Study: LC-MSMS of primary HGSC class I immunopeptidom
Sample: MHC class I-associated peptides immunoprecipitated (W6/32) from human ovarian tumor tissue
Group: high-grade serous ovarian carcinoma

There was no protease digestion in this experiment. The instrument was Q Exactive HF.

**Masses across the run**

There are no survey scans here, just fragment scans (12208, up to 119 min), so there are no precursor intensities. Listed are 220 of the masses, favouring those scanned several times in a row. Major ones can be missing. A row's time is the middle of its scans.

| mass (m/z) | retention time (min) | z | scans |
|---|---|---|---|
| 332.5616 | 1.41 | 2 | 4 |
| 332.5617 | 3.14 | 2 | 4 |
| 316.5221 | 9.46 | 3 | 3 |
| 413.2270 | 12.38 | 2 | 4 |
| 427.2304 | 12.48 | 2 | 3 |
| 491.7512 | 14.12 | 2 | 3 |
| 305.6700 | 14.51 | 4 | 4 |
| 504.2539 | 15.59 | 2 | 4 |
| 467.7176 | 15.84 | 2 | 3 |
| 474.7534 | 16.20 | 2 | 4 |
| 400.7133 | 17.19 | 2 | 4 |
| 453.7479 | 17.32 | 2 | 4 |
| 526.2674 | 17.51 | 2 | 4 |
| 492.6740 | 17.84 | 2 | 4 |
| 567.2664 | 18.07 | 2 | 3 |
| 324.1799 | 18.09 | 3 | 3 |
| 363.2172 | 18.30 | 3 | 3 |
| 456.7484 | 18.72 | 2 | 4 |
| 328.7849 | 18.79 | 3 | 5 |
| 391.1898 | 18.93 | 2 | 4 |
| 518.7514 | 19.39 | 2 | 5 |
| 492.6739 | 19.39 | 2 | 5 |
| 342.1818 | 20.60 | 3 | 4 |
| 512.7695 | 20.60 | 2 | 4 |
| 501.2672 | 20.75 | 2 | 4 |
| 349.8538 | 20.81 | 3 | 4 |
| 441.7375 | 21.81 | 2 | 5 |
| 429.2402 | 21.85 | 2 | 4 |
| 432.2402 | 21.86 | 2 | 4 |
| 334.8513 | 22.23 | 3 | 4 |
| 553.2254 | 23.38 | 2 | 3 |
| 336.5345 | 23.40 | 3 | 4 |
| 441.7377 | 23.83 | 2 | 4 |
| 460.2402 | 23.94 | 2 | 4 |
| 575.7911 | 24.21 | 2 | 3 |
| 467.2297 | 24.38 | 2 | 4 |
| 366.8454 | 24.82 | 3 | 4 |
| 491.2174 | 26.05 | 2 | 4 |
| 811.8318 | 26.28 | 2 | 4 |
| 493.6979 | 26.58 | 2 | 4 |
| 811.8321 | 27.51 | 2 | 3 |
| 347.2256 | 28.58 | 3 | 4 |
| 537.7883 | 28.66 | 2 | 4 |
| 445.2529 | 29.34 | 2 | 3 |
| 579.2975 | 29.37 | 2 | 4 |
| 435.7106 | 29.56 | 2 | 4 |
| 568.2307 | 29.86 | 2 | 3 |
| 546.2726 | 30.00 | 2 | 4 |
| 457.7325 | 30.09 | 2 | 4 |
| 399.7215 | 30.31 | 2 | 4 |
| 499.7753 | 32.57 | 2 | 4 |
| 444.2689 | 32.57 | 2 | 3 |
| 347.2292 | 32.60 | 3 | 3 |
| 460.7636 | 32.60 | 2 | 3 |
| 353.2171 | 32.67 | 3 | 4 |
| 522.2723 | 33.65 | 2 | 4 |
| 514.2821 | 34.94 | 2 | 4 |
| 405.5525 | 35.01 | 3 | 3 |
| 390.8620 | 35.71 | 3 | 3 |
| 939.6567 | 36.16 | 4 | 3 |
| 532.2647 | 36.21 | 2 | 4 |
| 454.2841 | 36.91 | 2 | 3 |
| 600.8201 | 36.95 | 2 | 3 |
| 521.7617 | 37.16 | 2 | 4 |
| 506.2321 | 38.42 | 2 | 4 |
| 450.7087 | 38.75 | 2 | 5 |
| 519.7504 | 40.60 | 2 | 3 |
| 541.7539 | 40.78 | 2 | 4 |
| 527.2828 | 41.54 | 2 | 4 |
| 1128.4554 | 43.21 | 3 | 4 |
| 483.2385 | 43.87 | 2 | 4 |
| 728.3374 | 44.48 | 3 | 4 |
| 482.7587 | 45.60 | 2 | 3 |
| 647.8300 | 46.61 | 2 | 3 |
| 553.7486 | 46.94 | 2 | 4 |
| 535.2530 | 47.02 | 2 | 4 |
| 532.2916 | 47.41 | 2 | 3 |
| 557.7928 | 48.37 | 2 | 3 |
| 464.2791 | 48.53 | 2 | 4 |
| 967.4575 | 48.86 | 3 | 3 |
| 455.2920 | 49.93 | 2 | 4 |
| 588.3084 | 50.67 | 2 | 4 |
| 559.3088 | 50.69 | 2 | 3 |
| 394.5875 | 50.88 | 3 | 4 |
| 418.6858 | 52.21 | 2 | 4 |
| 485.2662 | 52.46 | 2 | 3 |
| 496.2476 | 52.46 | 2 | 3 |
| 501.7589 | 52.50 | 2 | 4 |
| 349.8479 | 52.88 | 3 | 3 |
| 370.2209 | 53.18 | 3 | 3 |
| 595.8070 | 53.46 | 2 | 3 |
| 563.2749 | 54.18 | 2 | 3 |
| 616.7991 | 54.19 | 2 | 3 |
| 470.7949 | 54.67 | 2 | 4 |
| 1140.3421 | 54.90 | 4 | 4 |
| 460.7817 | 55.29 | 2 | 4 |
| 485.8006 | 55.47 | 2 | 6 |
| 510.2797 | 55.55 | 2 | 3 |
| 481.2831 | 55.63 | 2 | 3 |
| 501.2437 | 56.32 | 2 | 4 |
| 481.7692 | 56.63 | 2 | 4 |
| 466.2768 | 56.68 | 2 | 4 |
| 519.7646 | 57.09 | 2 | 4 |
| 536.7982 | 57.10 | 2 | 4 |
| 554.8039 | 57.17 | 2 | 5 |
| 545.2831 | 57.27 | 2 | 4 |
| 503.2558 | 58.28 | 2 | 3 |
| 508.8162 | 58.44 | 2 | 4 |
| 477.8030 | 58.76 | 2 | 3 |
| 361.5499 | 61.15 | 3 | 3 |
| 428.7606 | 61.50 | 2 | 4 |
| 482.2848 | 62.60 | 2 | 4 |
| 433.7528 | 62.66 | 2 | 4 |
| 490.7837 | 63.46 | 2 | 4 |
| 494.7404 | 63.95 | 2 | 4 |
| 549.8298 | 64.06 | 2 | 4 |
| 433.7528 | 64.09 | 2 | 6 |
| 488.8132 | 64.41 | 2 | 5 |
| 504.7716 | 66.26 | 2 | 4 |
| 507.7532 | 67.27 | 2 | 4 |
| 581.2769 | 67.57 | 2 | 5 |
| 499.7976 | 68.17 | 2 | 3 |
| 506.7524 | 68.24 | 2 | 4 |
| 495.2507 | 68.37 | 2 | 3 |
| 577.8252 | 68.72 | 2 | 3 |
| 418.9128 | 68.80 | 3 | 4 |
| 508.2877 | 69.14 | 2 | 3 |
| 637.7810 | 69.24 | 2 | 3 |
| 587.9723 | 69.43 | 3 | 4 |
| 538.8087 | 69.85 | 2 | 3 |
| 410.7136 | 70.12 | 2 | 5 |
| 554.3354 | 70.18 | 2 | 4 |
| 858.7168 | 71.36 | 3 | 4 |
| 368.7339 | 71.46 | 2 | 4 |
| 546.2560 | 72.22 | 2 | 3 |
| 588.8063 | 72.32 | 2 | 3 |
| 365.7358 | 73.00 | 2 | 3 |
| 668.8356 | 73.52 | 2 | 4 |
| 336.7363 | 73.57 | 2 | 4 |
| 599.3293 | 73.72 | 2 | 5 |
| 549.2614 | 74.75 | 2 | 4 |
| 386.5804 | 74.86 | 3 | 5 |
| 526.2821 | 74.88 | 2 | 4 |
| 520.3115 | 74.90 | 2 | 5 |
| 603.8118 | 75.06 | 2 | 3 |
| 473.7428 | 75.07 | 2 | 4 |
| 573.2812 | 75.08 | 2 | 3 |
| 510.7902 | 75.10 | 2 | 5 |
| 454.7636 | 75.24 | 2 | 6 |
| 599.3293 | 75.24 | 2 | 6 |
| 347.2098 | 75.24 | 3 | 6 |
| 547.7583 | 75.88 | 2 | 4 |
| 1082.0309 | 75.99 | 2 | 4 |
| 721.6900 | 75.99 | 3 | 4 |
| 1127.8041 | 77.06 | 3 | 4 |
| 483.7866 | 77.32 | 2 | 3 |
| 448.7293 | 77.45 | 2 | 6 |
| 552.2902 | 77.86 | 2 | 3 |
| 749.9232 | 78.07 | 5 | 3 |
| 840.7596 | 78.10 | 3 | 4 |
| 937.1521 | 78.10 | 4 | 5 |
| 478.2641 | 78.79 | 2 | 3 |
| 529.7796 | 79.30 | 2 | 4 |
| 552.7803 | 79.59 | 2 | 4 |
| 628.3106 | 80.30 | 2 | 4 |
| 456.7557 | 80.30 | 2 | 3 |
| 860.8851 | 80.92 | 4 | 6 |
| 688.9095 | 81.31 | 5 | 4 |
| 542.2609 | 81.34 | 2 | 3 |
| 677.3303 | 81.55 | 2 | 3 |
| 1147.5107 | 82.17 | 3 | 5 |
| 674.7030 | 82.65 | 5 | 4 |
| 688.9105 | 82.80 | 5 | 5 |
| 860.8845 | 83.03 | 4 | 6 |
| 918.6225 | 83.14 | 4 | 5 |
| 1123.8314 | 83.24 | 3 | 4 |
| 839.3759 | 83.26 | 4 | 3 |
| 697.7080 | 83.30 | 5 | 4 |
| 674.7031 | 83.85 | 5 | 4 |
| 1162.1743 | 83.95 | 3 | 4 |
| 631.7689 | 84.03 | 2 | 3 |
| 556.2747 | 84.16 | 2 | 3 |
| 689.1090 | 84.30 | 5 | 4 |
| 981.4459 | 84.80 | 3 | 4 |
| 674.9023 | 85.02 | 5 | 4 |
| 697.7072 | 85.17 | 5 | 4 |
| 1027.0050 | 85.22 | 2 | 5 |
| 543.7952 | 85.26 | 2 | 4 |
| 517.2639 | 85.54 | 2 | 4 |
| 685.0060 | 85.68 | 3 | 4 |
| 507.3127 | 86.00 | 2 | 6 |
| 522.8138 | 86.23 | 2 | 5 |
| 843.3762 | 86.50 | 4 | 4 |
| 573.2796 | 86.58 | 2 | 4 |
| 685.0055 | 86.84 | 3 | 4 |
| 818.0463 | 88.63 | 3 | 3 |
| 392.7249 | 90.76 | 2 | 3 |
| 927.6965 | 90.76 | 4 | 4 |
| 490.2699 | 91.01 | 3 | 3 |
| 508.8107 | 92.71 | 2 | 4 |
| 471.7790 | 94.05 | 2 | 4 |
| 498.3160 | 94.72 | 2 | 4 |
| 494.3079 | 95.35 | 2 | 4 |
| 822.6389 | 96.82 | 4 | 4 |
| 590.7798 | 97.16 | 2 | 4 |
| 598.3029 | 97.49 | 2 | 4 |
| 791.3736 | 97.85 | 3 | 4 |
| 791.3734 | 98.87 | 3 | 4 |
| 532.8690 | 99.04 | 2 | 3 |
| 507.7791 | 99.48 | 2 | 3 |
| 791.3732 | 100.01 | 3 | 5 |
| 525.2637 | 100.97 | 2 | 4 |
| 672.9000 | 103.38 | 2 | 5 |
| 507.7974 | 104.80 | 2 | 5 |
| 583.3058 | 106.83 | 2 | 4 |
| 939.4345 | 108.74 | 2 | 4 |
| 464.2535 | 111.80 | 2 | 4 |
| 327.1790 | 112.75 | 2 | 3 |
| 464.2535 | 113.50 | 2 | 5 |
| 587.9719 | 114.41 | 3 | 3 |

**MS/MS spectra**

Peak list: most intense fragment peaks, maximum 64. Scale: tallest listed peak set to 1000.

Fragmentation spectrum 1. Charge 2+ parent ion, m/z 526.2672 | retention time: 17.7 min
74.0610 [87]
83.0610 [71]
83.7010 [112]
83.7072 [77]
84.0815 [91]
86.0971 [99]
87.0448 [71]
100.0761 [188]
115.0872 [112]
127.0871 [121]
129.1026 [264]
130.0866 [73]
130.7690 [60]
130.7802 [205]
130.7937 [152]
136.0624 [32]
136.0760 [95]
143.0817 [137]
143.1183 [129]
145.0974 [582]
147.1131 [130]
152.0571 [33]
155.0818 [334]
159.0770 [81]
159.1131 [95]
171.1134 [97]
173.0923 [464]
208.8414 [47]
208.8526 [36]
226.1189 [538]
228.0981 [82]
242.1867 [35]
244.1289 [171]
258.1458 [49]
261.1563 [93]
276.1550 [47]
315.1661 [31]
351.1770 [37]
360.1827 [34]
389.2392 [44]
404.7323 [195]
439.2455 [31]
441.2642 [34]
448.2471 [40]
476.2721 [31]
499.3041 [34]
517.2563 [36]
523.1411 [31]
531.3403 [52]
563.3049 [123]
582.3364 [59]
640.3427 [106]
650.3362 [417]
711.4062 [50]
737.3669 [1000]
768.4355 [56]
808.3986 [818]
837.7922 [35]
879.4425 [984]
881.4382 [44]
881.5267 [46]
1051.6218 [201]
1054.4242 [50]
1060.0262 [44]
Fragment ions:
* 74.0610 = imm(T)
* 84.0815 = imm(K-NH3)
* 86.0971 = imm(L/I)
* 115.0872 = int. AA-CO
* 129.1026 = y1-H2O
* 130.0866 = y1-NH3
* 143.0817 = int. AA
* 145.0974 = a2
* 147.1131 = y1
* 155.0818 = b2-H2O
* 159.0770 = int. AS
* 173.0923 = b2
* 226.1189 = b3-H2O
* 244.1289 = b3
* 258.1458 = y2-H2O
* 276.1550 = y2
* 315.1661 = b4
* 360.1827 = y7-H2O++
* 389.2392 = y3
* 476.2721 = y4
* 517.2563 = precursor-H2O++
* 563.3049 = y5
* 650.3362 = y6
* 737.3669 = y7
* 808.3986 = y8
* 879.4425 = y9
Proposed peptide: ATAASSSSLEK
Confidence: very high, 99%

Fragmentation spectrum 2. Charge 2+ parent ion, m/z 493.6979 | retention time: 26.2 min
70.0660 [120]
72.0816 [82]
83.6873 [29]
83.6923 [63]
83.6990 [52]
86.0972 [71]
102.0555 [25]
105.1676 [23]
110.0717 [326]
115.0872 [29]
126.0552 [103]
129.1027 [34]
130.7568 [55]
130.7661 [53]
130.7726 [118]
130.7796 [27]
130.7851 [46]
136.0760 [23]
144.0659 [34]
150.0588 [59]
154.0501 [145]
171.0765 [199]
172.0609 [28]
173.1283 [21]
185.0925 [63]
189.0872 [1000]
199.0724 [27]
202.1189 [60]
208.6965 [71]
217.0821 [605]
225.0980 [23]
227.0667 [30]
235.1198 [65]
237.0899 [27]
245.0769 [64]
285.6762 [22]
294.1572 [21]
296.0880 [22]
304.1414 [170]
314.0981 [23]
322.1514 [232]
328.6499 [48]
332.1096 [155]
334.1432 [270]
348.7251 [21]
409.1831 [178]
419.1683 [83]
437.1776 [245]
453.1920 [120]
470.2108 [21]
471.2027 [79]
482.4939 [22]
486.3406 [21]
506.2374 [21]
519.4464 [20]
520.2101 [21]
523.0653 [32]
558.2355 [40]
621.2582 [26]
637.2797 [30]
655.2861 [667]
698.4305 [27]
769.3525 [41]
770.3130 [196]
Fragment ions:
* 70.0660 = imm(P)
* 102.0555 = imm(E)
* 110.0717 = imm(H)
* 150.0588 = y1
* 185.0925 = int. PS
* 189.0872 = a2
* 199.0724 = b2-H2O
* 217.0821 = b2
* 225.0980 = int. SH
* 227.0667 = int. ED-H2O
* 235.1198 = int. HP
* 237.0899 = y2
* 245.0769 = int. ED
* 304.1414 = int. PSH-H2O
* 314.0981 = b3-H2O
* 322.1514 = int. PSH
* 332.1096 = b3
* 334.1432 = y3
* 409.1831 = int. SHPS
* 419.1683 = b8++
* 437.1776 = int. DPSH
* 453.1920 = y4-H2O
* 471.2027 = y4
* 506.2374 = int. PSHPS
* 558.2355 = y5
* 637.2797 = y6-H2O
* 655.2861 = y6
* 770.3130 = y7
Proposed peptide: SEDPSHPSM
Confidence: very high, 99%

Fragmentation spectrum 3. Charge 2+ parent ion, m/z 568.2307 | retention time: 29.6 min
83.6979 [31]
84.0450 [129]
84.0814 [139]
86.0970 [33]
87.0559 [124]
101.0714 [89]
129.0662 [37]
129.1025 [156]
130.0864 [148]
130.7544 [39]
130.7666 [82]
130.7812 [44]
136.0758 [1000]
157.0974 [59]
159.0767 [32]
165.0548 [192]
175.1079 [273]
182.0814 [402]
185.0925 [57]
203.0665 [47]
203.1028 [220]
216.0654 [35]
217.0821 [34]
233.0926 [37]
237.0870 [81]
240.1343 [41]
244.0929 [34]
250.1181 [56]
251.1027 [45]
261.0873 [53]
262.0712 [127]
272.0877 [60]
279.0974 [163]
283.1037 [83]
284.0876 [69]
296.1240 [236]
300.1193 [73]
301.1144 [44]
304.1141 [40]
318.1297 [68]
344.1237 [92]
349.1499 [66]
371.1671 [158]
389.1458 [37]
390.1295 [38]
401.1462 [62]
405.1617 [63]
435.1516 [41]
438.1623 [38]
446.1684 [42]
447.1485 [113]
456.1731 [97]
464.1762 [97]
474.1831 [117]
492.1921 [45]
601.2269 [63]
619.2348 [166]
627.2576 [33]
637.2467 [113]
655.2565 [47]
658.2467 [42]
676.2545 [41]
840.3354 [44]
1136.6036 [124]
Fragment ions:
* 84.0450 = imm(Q-NH3)
* 87.0559 = imm(N)
* 101.0714 = imm(Q)
* 136.0758 = imm(Y)
* 175.1079 = a2
* 182.0814 = y1
* 185.0925 = b2-H2O
* 203.0665 = int. DS
* 203.1028 = b2
* 217.0821 = int. TD
* 233.0926 = int. SY-H2O
* 251.1027 = int. SY
* 279.0974 = y2-NH3
* 296.1240 = y2
* 300.1193 = b3-H2O
* 304.1141 = int. TDS
* 318.1297 = b3
* 349.1499 = int. YGQ
* 405.1617 = b4
* 464.1762 = y4-NH3
* 474.1831 = b5-H2O
* 492.1921 = b5
* 627.2576 = a6
* 637.2467 = b6-H2O
* 655.2565 = b6
* 840.3354 = b8
Proposed peptide: TTDSSYGQNY
Confidence: very high, 99%

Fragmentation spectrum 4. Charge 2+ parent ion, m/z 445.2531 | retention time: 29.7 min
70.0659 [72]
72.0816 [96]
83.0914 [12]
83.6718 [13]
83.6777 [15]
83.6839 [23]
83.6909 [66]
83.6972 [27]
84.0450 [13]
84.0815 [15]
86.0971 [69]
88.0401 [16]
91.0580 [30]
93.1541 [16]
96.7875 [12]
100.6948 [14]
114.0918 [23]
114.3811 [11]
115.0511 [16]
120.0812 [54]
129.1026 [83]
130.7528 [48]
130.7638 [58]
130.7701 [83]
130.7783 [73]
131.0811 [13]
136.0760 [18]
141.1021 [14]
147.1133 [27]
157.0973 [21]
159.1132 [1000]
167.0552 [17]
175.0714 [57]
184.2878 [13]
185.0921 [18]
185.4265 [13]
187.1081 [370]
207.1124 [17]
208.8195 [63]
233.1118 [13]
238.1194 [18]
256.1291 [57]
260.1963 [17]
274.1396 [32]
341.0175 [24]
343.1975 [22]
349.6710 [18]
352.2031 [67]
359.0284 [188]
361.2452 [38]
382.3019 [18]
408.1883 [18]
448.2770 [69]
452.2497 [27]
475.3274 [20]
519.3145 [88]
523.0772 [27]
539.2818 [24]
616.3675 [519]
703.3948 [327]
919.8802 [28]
Fragment ions:
* 70.0659 = imm(P)
* 72.0816 = imm(V)
* 84.0815 = imm(K-NH3)
* 86.0971 = imm(L/I)
* 129.1026 = y1-H2O
* 147.1133 = y1
* 157.0973 = int. SP-CO
* 159.1132 = a2
* 185.0921 = int. SP
* 187.1081 = b2
* 256.1291 = b3-H2O
* 260.1963 = y2
* 274.1396 = b3
* 343.1975 = y7-H2O++
* 352.2031 = y7++
* 361.2452 = y3
* 448.2770 = y4
* 519.3145 = y5
* 616.3675 = y6
* 703.3948 = y7
Proposed peptide: SVSPASTLK
Confidence: very high, 99%

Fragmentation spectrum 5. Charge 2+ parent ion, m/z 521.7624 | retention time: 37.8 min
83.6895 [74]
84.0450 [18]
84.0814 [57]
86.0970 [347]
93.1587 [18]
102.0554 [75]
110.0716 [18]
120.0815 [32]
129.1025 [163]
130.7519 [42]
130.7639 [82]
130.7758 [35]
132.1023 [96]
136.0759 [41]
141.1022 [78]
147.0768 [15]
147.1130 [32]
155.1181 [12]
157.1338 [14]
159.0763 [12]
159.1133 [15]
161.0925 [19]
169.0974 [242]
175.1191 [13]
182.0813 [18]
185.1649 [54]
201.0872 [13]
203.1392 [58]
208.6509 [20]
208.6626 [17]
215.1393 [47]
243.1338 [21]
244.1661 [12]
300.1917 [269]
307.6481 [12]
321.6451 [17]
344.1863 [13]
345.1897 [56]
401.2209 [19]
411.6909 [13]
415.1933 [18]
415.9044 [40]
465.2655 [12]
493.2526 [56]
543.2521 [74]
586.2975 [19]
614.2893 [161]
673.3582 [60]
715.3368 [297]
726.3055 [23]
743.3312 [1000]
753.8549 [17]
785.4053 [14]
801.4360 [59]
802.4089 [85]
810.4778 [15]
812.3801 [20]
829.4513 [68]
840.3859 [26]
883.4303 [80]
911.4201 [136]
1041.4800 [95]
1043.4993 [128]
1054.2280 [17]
Fragment ions:
* 84.0450 = imm(E-H2O)
* 86.0970 = imm(L/I)
* 102.0554 = imm(E)
* 132.1023 = y1
* 141.1022 = int. PA-CO
* 169.0974 = int. PA
* 201.0872 = int. AE
* 203.1392 = y2
* 300.1917 = y3
* 307.6481 = b6++
* 411.6909 = b8-H2O++
* 415.1933 = b3
* 543.2521 = b5
* 586.2975 = a6
* 614.2893 = b6
* 715.3368 = a7
* 726.3055 = b7-NH3
* 743.3312 = b7
* 840.3859 = b8
* 883.4303 = a9
* 911.4201 = b9
Proposed peptide: REEGAAEPAL
Confidence: very high, 99%

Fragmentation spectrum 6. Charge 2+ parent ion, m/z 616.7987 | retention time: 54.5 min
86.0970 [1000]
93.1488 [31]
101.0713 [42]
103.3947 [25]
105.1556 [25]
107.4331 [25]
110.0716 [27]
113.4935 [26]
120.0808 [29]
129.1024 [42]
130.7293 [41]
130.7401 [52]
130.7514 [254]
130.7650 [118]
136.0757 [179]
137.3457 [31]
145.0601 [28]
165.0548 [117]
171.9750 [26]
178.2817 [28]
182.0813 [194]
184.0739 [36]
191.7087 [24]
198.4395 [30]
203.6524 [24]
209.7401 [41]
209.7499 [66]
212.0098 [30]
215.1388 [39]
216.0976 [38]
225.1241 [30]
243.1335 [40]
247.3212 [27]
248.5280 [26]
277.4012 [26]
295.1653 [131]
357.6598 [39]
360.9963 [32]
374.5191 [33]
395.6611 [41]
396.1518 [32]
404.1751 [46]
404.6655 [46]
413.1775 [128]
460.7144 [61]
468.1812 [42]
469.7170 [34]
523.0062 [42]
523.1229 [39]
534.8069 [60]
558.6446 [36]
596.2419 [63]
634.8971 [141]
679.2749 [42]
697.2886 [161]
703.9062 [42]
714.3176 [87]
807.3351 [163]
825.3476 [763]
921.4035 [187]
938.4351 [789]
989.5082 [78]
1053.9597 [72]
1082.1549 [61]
Fragment ions:
* 86.0970 = imm(L/I)
* 101.0713 = imm(Q)
* 110.0716 = imm(H)
* 136.0757 = imm(Y)
* 182.0813 = y1
* 216.0976 = b2
* 295.1653 = y2
* 404.1751 = b7-H2O++
* 404.6655 = b7-NH3++
* 413.1775 = b7++
* 460.7144 = b8-H2O++
* 468.1812 = b4
* 469.7170 = b8++
* 596.2419 = b5
* 679.2749 = b6-H2O
* 697.2886 = b6
* 807.3351 = b7-H2O
* 825.3476 = b7
* 921.4035 = b8-NH3
* 938.4351 = b8
Proposed peptide: NTDHQTQLLY
Confidence: very high, 99%

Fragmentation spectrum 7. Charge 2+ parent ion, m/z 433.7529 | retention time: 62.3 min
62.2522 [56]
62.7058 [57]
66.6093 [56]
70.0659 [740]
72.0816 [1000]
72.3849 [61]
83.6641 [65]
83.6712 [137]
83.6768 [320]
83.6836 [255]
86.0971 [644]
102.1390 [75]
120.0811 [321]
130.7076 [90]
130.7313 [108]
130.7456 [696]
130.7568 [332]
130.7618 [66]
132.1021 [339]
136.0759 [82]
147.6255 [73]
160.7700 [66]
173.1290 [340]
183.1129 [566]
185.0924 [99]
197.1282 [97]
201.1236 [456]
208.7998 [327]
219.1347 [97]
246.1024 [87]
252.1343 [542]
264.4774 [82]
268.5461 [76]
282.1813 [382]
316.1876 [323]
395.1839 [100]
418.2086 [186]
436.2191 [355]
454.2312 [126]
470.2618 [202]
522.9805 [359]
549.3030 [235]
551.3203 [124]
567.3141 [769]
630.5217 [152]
Fragment ions:
* 70.0659 = imm(P)
* 72.0816 = imm(V)
* 86.0971 = imm(L/I)
* 132.1021 = y1
* 173.1290 = a2
* 183.1129 = b2-H2O
* 185.0924 = int. PS
* 197.1282 = int. VP
* 201.1236 = b2
* 219.1347 = y2
* 252.1343 = int. PPG
* 282.1813 = b3-H2O
* 316.1876 = y3
* 436.2191 = int. PPGPS
* 470.2618 = y5
* 549.3030 = y6-H2O
* 551.3203 = b6
* 567.3141 = y6
Proposed peptide: VTVPPGPSL
Confidence: very high, 99%

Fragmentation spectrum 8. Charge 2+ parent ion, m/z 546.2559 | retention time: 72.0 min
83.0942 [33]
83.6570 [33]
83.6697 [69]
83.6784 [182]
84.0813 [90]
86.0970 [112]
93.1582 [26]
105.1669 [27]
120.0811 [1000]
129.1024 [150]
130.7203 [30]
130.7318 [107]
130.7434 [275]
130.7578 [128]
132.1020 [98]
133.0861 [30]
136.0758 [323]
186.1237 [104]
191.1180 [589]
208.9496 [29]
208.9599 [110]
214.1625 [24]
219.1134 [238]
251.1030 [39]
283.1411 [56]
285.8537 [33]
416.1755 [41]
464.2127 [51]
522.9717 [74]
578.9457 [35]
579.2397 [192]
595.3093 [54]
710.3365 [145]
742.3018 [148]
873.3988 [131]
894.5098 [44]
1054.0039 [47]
Fragment ions:
* 84.0813 = imm(K-NH3)
* 86.0970 = imm(L/I)
* 120.0811 = imm(F)
* 132.1020 = y1
* 136.0758 = imm(Y)
* 186.1237 = int. GK
* 191.1180 = a2
* 219.1134 = b2
* 416.1755 = int. DGKD
* 464.2127 = y8-NH3++
* 595.3093 = y5
* 710.3365 = y6
* 873.3988 = y7
Proposed peptide: FAYDGKDYL
Confidence: very high, 99%

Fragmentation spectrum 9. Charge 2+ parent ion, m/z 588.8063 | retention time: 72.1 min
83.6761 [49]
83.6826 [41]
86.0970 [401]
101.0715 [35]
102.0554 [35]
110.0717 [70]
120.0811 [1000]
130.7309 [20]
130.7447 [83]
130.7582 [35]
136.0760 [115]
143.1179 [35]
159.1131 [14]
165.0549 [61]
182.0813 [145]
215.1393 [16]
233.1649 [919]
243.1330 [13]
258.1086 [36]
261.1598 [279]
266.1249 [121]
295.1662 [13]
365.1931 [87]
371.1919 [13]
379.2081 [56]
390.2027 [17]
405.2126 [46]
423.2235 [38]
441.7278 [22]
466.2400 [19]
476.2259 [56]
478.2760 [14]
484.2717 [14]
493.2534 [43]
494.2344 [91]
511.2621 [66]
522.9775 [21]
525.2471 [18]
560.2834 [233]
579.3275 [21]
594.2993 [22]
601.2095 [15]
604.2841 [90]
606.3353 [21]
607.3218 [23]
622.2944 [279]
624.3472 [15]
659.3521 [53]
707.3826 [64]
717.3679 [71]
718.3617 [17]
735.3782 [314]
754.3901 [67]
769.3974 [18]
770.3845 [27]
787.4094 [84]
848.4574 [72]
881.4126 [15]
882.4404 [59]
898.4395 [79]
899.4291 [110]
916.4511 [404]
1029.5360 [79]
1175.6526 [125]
Fragment ions:
* 86.0970 = imm(L/I)
* 101.0715 = imm(Q)
* 102.0554 = imm(E)
* 110.0717 = imm(H)
* 120.0811 = imm(F)
* 136.0760 = imm(Y)
* 182.0813 = y1
* 215.1393 = int. LE-CO
* 233.1649 = a2
* 243.1330 = int. LE
* 258.1086 = int. EQ
* 261.1598 = b2
* 266.1249 = int. HQ
* 295.1662 = y2
* 365.1931 = int. QVH
* 371.1919 = int. LEQ
* 379.2081 = int. HQL
* 390.2027 = b3
* 405.2126 = y3-H2O
* 423.2235 = y3
* 441.7278 = b7++
* 478.2760 = int. VHQL
* 493.2534 = int. QVHQ
* 494.2344 = int. EQVH
* 560.2834 = y4
* 659.3521 = y5
* 754.3901 = b6
* 770.3845 = y6-NH3
* 787.4094 = y6
* 882.4404 = b7
* 898.4395 = y7-H2O
* 899.4291 = y7-NH3
* 916.4511 = y7
* 1029.5360 = y8
Proposed peptide: FLEQVHQLY
Confidence: very high, 99%

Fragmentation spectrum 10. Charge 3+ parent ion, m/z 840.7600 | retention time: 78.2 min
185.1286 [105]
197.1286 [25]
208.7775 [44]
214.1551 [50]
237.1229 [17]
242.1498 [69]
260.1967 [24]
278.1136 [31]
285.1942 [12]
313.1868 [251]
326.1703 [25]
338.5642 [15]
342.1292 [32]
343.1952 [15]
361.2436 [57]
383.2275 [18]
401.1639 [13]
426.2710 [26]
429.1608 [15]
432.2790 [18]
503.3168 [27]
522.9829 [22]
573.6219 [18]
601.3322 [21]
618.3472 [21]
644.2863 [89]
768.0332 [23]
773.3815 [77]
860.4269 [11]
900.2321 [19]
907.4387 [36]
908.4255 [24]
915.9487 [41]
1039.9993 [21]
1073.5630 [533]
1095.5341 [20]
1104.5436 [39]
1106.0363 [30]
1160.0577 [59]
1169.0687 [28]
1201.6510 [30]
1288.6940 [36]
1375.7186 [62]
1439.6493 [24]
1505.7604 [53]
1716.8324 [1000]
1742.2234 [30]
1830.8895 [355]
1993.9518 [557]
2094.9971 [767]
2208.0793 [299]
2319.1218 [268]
Fragment ions:
* 185.1286 = b2
* 214.1551 = int. IQ-CO
* 242.1498 = int. IQ
* 260.1967 = y2
* 278.1136 = int. YN
* 285.1942 = a3
* 313.1868 = b3
* 342.1292 = int. PDE
* 343.1952 = int. QLT
* 361.2436 = y3
* 426.2710 = b4
* 429.1608 = int. PDES
* 432.2790 = y4
* 503.3168 = y5
* 601.3322 = y11++
* 618.3472 = y6
* 644.2863 = int. PDESSK
* 907.4387 = y17-NH3++
* 915.9487 = y17++
* 1073.5630 = y10
* 1095.5341 = y20-H2O++
* 1104.5436 = y20++
* 1160.0577 = y21-NH3++
* 1201.6510 = y11
* 1288.6940 = y12
* 1375.7186 = y13
* 1716.8324 = y16
* 1830.8895 = y17
* 1993.9518 = y18
* 2094.9971 = y19
* 2208.0793 = y20
* 2319.1218 = y21-NH3
Proposed peptide: AIQLTYNPDESSKPNMIDAATLK
Confidence: very high, 99%

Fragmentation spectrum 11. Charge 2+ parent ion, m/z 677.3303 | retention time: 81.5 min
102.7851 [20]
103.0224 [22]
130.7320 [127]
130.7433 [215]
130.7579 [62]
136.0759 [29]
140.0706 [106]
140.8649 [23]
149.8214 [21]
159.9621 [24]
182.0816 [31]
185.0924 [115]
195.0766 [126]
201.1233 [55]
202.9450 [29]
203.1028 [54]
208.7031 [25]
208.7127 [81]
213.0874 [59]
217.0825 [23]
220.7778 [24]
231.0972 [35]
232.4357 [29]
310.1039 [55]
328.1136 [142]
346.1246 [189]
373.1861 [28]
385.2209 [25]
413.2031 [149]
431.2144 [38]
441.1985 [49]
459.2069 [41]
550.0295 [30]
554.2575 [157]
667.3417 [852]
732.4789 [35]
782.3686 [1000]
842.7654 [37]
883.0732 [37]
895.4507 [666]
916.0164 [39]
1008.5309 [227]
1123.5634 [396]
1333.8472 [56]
Fragment ions:
* 136.0759 = imm(Y)
* 182.0816 = y1
* 203.1028 = a2
* 213.0874 = b2-H2O
* 217.0825 = int. TD
* 231.0972 = b2
* 328.1136 = b3-H2O
* 346.1246 = b3
* 373.1861 = int. RSE
* 385.2209 = int. DIR
* 431.2144 = a4
* 441.1985 = b4-H2O
* 459.2069 = b4
* 554.2575 = y4
* 667.3417 = y5
* 782.3686 = y6
* 895.4507 = y7
* 1008.5309 = y8
* 1123.5634 = y9
Proposed peptide: ETDLLDIRSEY
Confidence: very high, 99%

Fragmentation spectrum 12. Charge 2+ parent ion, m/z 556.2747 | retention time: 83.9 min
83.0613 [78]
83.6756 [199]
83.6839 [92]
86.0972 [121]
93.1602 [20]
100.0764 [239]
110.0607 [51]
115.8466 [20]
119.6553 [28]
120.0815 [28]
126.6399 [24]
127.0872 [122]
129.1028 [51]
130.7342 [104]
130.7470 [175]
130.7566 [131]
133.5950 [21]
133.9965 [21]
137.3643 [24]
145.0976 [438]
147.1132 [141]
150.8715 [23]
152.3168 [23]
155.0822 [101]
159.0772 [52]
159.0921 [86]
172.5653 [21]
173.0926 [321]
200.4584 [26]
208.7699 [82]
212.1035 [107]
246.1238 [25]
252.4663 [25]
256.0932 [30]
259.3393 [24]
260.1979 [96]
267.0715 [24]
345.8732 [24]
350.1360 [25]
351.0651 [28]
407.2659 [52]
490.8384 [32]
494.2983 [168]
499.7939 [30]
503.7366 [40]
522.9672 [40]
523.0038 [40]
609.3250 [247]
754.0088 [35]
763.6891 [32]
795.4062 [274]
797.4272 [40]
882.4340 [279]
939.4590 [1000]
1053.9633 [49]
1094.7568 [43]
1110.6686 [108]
Fragment ions:
* 86.0972 = imm(L/I)
* 120.0815 = imm(F)
* 129.1028 = y1-H2O
* 145.0976 = a2
* 147.1132 = y1
* 155.0822 = b2-H2O
* 159.0772 = int. TG
* 159.0921 = imm(W)
* 173.0926 = b2
* 212.1035 = b3-H2O
* 260.1979 = y2
* 350.1360 = int. DSF
* 407.2659 = y3
* 494.2983 = y4
* 609.3250 = y5
* 795.4062 = y6
* 882.4340 = y7
* 939.4590 = y8
Proposed peptide: ATGSWDSFLK
Confidence: very high, 99%

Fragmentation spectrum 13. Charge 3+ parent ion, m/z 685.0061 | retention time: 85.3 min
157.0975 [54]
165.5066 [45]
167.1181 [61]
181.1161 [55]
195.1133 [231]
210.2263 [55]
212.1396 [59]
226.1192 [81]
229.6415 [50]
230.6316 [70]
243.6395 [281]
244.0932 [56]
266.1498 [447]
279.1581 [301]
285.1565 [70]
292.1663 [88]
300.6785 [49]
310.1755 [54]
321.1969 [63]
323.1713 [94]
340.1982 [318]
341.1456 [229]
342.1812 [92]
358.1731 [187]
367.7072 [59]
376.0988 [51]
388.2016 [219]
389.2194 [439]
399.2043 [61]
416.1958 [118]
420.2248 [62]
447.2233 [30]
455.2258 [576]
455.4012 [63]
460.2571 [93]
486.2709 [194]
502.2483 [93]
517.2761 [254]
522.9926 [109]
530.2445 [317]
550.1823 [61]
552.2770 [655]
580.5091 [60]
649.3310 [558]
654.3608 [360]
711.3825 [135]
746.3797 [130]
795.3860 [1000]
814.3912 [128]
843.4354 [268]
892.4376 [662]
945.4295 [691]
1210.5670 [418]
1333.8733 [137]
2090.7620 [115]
Fragment ions:
* 157.0975 = b2
* 244.0932 = y2-NH3
* 266.1498 = int. PPA
* 285.1565 = b4
* 292.1663 = int. PPP
* 323.1713 = int. PPQ
* 341.1456 = y3-NH3
* 342.1812 = int. PPF
* 358.1731 = y3
* 388.2016 = a5
* 389.2194 = int. PPPP
* 399.2043 = int. PPFG
* 416.1958 = b5
* 420.2248 = int. PPPQ
* 455.2258 = y4
* 460.2571 = int. PPAPP
* 486.2709 = int. PPPPP
* 517.2761 = int. PPPPQ
* 530.2445 = int. PPFGM
* 552.2770 = y5
* 649.3310 = y6
* 746.3797 = y7
* 814.3912 = b9
* 843.4354 = y8
* 945.4295 = b10
* 1210.5670 = b13
Proposed peptide: GVAGMPPFGMPPAPPPPPPQN
Confidence: very high, 99%

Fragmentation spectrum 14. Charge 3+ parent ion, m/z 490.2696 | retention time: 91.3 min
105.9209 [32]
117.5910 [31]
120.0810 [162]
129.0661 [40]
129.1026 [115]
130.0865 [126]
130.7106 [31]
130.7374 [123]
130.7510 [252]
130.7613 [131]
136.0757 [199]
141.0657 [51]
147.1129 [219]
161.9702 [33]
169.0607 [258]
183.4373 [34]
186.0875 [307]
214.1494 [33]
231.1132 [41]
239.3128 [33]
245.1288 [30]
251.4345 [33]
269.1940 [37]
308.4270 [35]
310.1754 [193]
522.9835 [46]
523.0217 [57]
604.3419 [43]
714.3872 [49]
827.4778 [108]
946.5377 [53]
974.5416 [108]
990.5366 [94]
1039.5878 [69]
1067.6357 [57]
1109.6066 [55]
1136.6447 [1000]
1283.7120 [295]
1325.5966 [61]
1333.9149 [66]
Fragment ions:
* 120.0810 = imm(F)
* 129.1026 = y1-H2O
* 130.0865 = y1-NH3
* 136.0757 = imm(Y)
* 147.1129 = y1
* 169.0607 = b2-NH3
* 186.0875 = b2
* 245.1288 = int. FP
* 310.1754 = y2
* 714.3872 = int. PVVRDF
* 1039.5878 = y8
* 1136.6447 = y9
* 1283.7120 = y10
Proposed peptide: GQFPVVRDFLYK
Confidence: high, 90%

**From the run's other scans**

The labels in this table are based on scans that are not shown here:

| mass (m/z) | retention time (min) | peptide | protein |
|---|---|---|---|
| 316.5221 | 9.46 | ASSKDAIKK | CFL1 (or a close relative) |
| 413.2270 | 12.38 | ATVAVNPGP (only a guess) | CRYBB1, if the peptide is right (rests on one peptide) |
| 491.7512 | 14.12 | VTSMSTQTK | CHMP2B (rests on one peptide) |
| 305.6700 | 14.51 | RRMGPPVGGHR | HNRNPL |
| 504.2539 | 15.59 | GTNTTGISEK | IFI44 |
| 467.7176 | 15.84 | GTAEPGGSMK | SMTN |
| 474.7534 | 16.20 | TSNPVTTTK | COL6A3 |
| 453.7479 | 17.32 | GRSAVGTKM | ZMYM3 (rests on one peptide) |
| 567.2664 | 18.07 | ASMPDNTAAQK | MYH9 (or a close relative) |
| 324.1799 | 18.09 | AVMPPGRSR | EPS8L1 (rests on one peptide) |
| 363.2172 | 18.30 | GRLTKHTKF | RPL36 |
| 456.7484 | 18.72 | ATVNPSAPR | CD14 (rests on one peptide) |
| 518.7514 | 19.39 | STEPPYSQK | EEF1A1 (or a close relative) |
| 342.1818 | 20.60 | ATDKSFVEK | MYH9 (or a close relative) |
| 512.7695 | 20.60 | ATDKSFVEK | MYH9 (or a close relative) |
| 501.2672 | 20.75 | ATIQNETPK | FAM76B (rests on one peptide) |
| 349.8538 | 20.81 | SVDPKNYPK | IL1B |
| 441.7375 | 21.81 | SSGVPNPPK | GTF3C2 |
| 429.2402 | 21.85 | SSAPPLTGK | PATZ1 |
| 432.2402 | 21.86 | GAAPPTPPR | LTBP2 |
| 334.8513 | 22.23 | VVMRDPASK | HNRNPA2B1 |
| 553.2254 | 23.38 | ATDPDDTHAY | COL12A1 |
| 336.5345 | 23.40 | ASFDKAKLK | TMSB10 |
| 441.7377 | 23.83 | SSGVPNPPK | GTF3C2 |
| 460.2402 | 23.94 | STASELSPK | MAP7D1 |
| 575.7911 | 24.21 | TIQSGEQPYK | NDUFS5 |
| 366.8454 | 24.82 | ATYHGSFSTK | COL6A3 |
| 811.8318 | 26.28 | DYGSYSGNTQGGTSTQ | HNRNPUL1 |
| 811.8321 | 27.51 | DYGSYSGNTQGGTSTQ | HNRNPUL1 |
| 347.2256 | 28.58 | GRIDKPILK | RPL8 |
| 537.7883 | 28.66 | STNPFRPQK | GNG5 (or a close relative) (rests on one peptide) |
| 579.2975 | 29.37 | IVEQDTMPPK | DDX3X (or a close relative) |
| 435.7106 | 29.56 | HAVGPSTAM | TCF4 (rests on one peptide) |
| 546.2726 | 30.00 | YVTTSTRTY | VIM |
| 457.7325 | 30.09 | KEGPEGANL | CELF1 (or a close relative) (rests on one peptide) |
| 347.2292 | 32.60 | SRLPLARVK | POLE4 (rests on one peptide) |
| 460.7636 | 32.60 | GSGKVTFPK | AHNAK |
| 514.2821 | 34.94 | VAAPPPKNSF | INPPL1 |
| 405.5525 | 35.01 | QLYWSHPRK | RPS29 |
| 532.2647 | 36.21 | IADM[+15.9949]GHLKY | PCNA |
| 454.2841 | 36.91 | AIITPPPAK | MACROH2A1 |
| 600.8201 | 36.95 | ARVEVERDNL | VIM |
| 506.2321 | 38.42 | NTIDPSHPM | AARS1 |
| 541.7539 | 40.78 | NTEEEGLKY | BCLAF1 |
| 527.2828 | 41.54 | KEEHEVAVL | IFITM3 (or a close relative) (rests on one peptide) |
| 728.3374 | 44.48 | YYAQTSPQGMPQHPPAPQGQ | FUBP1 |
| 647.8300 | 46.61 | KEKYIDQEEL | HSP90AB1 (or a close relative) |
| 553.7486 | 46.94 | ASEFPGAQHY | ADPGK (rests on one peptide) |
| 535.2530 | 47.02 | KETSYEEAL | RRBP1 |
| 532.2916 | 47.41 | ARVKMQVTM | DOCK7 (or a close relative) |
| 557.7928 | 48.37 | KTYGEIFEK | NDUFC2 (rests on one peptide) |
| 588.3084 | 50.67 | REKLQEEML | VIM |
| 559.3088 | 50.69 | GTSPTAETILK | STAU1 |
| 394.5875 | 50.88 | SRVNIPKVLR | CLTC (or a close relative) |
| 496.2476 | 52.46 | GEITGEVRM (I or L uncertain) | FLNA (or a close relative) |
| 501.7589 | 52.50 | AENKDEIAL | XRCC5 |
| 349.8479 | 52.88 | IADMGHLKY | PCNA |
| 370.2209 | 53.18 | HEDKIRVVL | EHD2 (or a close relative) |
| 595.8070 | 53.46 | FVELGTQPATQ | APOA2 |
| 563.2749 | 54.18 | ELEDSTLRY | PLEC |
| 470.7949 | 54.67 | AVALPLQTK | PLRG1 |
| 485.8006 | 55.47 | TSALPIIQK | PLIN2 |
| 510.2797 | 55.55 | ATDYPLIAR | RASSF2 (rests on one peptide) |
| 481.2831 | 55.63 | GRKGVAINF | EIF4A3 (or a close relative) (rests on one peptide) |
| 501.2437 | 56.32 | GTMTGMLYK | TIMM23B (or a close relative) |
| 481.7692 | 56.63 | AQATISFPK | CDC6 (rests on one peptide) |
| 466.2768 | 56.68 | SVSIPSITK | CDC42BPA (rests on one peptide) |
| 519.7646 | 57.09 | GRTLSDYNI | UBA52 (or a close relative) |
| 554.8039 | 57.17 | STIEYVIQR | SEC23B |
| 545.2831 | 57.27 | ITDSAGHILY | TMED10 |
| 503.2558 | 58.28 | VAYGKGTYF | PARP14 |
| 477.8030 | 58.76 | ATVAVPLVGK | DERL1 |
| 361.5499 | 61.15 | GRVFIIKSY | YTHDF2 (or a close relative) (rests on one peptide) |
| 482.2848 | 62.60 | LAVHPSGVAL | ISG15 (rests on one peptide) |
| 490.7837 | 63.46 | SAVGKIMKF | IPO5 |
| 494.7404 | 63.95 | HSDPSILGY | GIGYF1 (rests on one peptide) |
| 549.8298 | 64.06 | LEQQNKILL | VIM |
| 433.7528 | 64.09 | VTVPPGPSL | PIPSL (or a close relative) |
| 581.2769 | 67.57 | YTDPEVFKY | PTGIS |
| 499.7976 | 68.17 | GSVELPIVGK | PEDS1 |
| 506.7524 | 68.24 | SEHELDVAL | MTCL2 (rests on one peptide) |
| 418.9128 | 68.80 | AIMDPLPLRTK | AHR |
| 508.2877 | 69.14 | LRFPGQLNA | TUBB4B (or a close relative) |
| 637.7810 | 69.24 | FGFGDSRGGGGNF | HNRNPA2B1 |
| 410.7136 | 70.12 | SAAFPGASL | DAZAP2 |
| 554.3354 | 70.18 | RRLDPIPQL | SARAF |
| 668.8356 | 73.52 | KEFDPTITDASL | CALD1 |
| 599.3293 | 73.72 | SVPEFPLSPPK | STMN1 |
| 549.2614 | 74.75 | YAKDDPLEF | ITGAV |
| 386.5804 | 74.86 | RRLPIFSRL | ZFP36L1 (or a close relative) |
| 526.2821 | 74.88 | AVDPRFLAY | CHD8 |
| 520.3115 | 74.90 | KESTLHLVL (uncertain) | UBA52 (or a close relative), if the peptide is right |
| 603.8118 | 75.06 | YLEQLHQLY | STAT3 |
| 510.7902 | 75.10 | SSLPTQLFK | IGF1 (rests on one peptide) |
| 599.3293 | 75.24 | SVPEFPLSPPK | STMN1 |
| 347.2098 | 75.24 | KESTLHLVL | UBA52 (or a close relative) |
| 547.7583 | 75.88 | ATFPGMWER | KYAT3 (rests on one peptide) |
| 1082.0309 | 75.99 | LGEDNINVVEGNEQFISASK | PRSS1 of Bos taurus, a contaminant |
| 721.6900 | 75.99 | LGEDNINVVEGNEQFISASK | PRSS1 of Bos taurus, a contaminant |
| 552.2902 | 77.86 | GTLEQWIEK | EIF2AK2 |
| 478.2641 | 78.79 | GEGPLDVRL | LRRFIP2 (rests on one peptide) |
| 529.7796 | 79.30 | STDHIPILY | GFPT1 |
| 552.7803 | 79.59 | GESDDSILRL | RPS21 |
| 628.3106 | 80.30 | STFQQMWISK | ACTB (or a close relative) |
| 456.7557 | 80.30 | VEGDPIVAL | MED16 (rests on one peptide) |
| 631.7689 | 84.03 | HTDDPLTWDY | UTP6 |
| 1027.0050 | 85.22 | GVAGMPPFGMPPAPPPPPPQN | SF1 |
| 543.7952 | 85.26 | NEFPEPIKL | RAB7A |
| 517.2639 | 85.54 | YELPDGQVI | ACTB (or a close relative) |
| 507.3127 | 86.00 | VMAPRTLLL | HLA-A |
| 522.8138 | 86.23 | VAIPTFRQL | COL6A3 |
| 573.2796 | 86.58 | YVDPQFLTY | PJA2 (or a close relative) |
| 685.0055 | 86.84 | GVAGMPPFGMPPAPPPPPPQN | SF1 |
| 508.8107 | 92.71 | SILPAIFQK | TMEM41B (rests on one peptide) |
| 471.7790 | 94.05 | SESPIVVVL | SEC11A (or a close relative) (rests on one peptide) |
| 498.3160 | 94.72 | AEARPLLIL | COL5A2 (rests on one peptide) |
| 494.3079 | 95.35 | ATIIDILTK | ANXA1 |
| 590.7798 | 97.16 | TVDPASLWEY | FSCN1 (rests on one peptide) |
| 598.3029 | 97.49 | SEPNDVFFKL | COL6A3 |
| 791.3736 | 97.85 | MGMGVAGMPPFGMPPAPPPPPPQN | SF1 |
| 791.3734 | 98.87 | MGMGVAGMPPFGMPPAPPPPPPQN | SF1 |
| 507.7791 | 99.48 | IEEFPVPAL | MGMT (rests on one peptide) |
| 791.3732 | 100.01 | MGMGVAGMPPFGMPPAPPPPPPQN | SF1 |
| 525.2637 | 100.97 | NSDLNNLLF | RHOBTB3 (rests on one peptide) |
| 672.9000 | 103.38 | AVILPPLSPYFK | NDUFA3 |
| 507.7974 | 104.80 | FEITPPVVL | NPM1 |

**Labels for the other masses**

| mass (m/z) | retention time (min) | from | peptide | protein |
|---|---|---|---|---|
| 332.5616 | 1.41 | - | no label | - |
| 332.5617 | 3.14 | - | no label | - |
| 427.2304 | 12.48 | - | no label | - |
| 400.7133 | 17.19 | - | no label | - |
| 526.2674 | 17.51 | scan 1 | ATAASSSSLEK | ACTB (or a close relative) |
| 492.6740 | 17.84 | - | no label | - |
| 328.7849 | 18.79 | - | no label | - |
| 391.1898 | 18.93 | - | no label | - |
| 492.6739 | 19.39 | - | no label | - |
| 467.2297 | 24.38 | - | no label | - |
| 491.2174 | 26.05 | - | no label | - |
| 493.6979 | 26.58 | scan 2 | SEDPSHPSM | CHD4 |
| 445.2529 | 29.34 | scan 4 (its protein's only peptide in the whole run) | SVSPASTLK | CEP68 (rests on one peptide) |
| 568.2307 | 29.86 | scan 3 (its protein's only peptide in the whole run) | TTDSSYGQNY | TAF15 (rests on one peptide) |
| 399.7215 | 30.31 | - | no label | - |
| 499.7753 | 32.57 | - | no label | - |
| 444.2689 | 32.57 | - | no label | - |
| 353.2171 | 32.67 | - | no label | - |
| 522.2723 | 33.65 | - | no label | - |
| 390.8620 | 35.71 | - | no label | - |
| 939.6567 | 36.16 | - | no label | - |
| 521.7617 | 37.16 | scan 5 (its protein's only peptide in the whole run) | REEGAAEPAL | MAGEF1 (rests on one peptide) |
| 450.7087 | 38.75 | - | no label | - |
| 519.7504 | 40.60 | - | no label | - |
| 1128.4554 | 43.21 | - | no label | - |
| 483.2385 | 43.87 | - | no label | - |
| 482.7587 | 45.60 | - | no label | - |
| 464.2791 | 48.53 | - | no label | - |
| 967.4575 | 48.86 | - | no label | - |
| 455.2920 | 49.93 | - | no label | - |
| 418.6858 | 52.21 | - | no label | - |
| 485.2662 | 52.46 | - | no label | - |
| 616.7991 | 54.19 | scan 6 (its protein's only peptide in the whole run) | NTDHQTQLLY | RAD51 (rests on one peptide) |
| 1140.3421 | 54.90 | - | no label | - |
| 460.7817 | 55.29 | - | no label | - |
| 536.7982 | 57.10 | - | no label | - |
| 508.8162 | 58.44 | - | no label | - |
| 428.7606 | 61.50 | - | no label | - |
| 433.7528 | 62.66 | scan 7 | VTVPPGPSL | PIPSL (or a close relative) |
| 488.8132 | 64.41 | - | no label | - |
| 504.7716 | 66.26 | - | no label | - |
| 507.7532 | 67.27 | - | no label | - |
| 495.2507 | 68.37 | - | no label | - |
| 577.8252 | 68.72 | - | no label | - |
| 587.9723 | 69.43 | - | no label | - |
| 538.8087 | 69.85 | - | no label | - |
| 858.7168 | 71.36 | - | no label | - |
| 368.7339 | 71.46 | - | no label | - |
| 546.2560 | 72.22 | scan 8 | FAYDGKDYL | HLA-E |
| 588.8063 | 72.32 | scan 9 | FLEQVHQLY | STAT1 |
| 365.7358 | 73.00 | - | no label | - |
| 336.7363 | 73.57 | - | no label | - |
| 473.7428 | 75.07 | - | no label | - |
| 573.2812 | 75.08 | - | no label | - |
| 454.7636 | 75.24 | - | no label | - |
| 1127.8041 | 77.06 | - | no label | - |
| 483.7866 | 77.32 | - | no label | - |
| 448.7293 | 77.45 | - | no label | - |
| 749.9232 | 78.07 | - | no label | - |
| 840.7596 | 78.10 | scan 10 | AIQLTYNPDESSKPNMIDAATLK | FGG |
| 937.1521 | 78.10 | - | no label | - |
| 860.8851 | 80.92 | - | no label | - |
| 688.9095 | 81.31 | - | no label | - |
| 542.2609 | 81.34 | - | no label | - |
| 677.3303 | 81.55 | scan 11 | ETDLLDIRSEY | ANXA11 |
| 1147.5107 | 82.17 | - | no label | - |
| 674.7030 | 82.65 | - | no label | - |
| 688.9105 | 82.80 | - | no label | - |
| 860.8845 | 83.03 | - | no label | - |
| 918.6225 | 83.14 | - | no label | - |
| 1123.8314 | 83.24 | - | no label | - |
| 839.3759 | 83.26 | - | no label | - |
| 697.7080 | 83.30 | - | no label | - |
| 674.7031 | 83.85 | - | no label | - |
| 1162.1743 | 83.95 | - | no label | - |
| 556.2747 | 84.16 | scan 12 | ATGSWDSFLK | GNB2 (or a close relative) |
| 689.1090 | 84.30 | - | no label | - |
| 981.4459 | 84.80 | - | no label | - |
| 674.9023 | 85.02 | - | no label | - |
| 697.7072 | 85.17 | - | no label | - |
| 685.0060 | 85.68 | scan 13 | GVAGMPPFGMPPAPPPPPPQN | SF1 |
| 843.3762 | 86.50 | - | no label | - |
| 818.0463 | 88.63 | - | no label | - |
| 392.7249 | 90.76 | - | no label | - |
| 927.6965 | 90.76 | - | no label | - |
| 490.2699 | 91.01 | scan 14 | GQFPVVRDFLYK | COL6A3 |
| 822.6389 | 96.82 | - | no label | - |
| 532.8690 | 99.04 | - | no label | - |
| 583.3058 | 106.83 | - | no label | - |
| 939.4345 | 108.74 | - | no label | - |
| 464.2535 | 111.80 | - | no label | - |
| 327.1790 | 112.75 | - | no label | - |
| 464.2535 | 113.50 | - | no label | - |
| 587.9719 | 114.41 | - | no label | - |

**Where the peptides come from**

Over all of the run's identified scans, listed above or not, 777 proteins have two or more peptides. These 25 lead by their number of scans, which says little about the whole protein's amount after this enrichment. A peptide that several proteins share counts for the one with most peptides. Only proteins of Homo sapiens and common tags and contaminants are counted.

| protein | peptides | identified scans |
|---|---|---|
| Collagen alpha-3(VI) chain (COL6A3, P12111) | 30 | 57 |
| Vimentin (VIM, P08670) | 20 | 45 |
| Myosin-9 (MYH9, P35579) | 25 | 42 |
| Splicing factor 1 (SF1, Q15637) | 4 | 41 |
| Plectin (PLEC, Q15149) | 28 | 38 |
| Actin, cytoplasmic 1 (ACTB, P60709) (or a close relative) | 20 | 30 |
| Filamin-A (FLNA, P21333) | 15 | 30 |
| Talin-1 (TLN1, Q9Y490) | 17 | 26 |
| Caldesmon (CALD1, Q05682) | 16 | 21 |
| E3 ubiquitin-protein ligase RNF213 (RNF213, Q63HN8) | 14 | 20 |
| Ubiquitin-ribosomal protein eL40 fusion protein (UBA52, P62987) (or a close relative) | 5 | 20 |
| Clathrin heavy chain 1 (CLTC, Q00610) | 9 | 19 |
| Heterogeneous nuclear ribonucleoproteins A2/B1 (HNRNPA2B1, P22626) | 8 | 19 |
| Thymosin beta-10 (TMSB10, P63313) | 8 | 19 |
| Neuroblast differentiation-associated protein AHNAK (AHNAK, Q09666) | 12 | 18 |
| Heat shock protein HSP 90-beta (HSP90AB1, P08238) | 12 | 18 |
| RNA-binding motif protein, X chromosome (RBMX, P38159) | 10 | 18 |
| Catenin beta-1 (CTNNB1, P35222) | 8 | 17 |
| Fibrinogen alpha chain (FGA, P02671) | 15 | 16 |
| Keratin, type II cytoskeletal 8 (KRT8, P05787) | 11 | 16 |
| Signal transducer and activator of transcription 1-alpha/beta (STAT1, P42224) | 9 | 15 |
| Perilipin-2 (PLIN2, Q99541) | 6 | 15 |
| General transcription factor 3C polypeptide 2 (GTF3C2, Q8WUA4) | 2 | 15 |
| Histone H2B type 1-D (H2BC5, P58876) (or a close relative) | 10 | 14 |
| Ribosome-binding protein 1 (RRBP1, Q9P2E9) | 10 | 14 |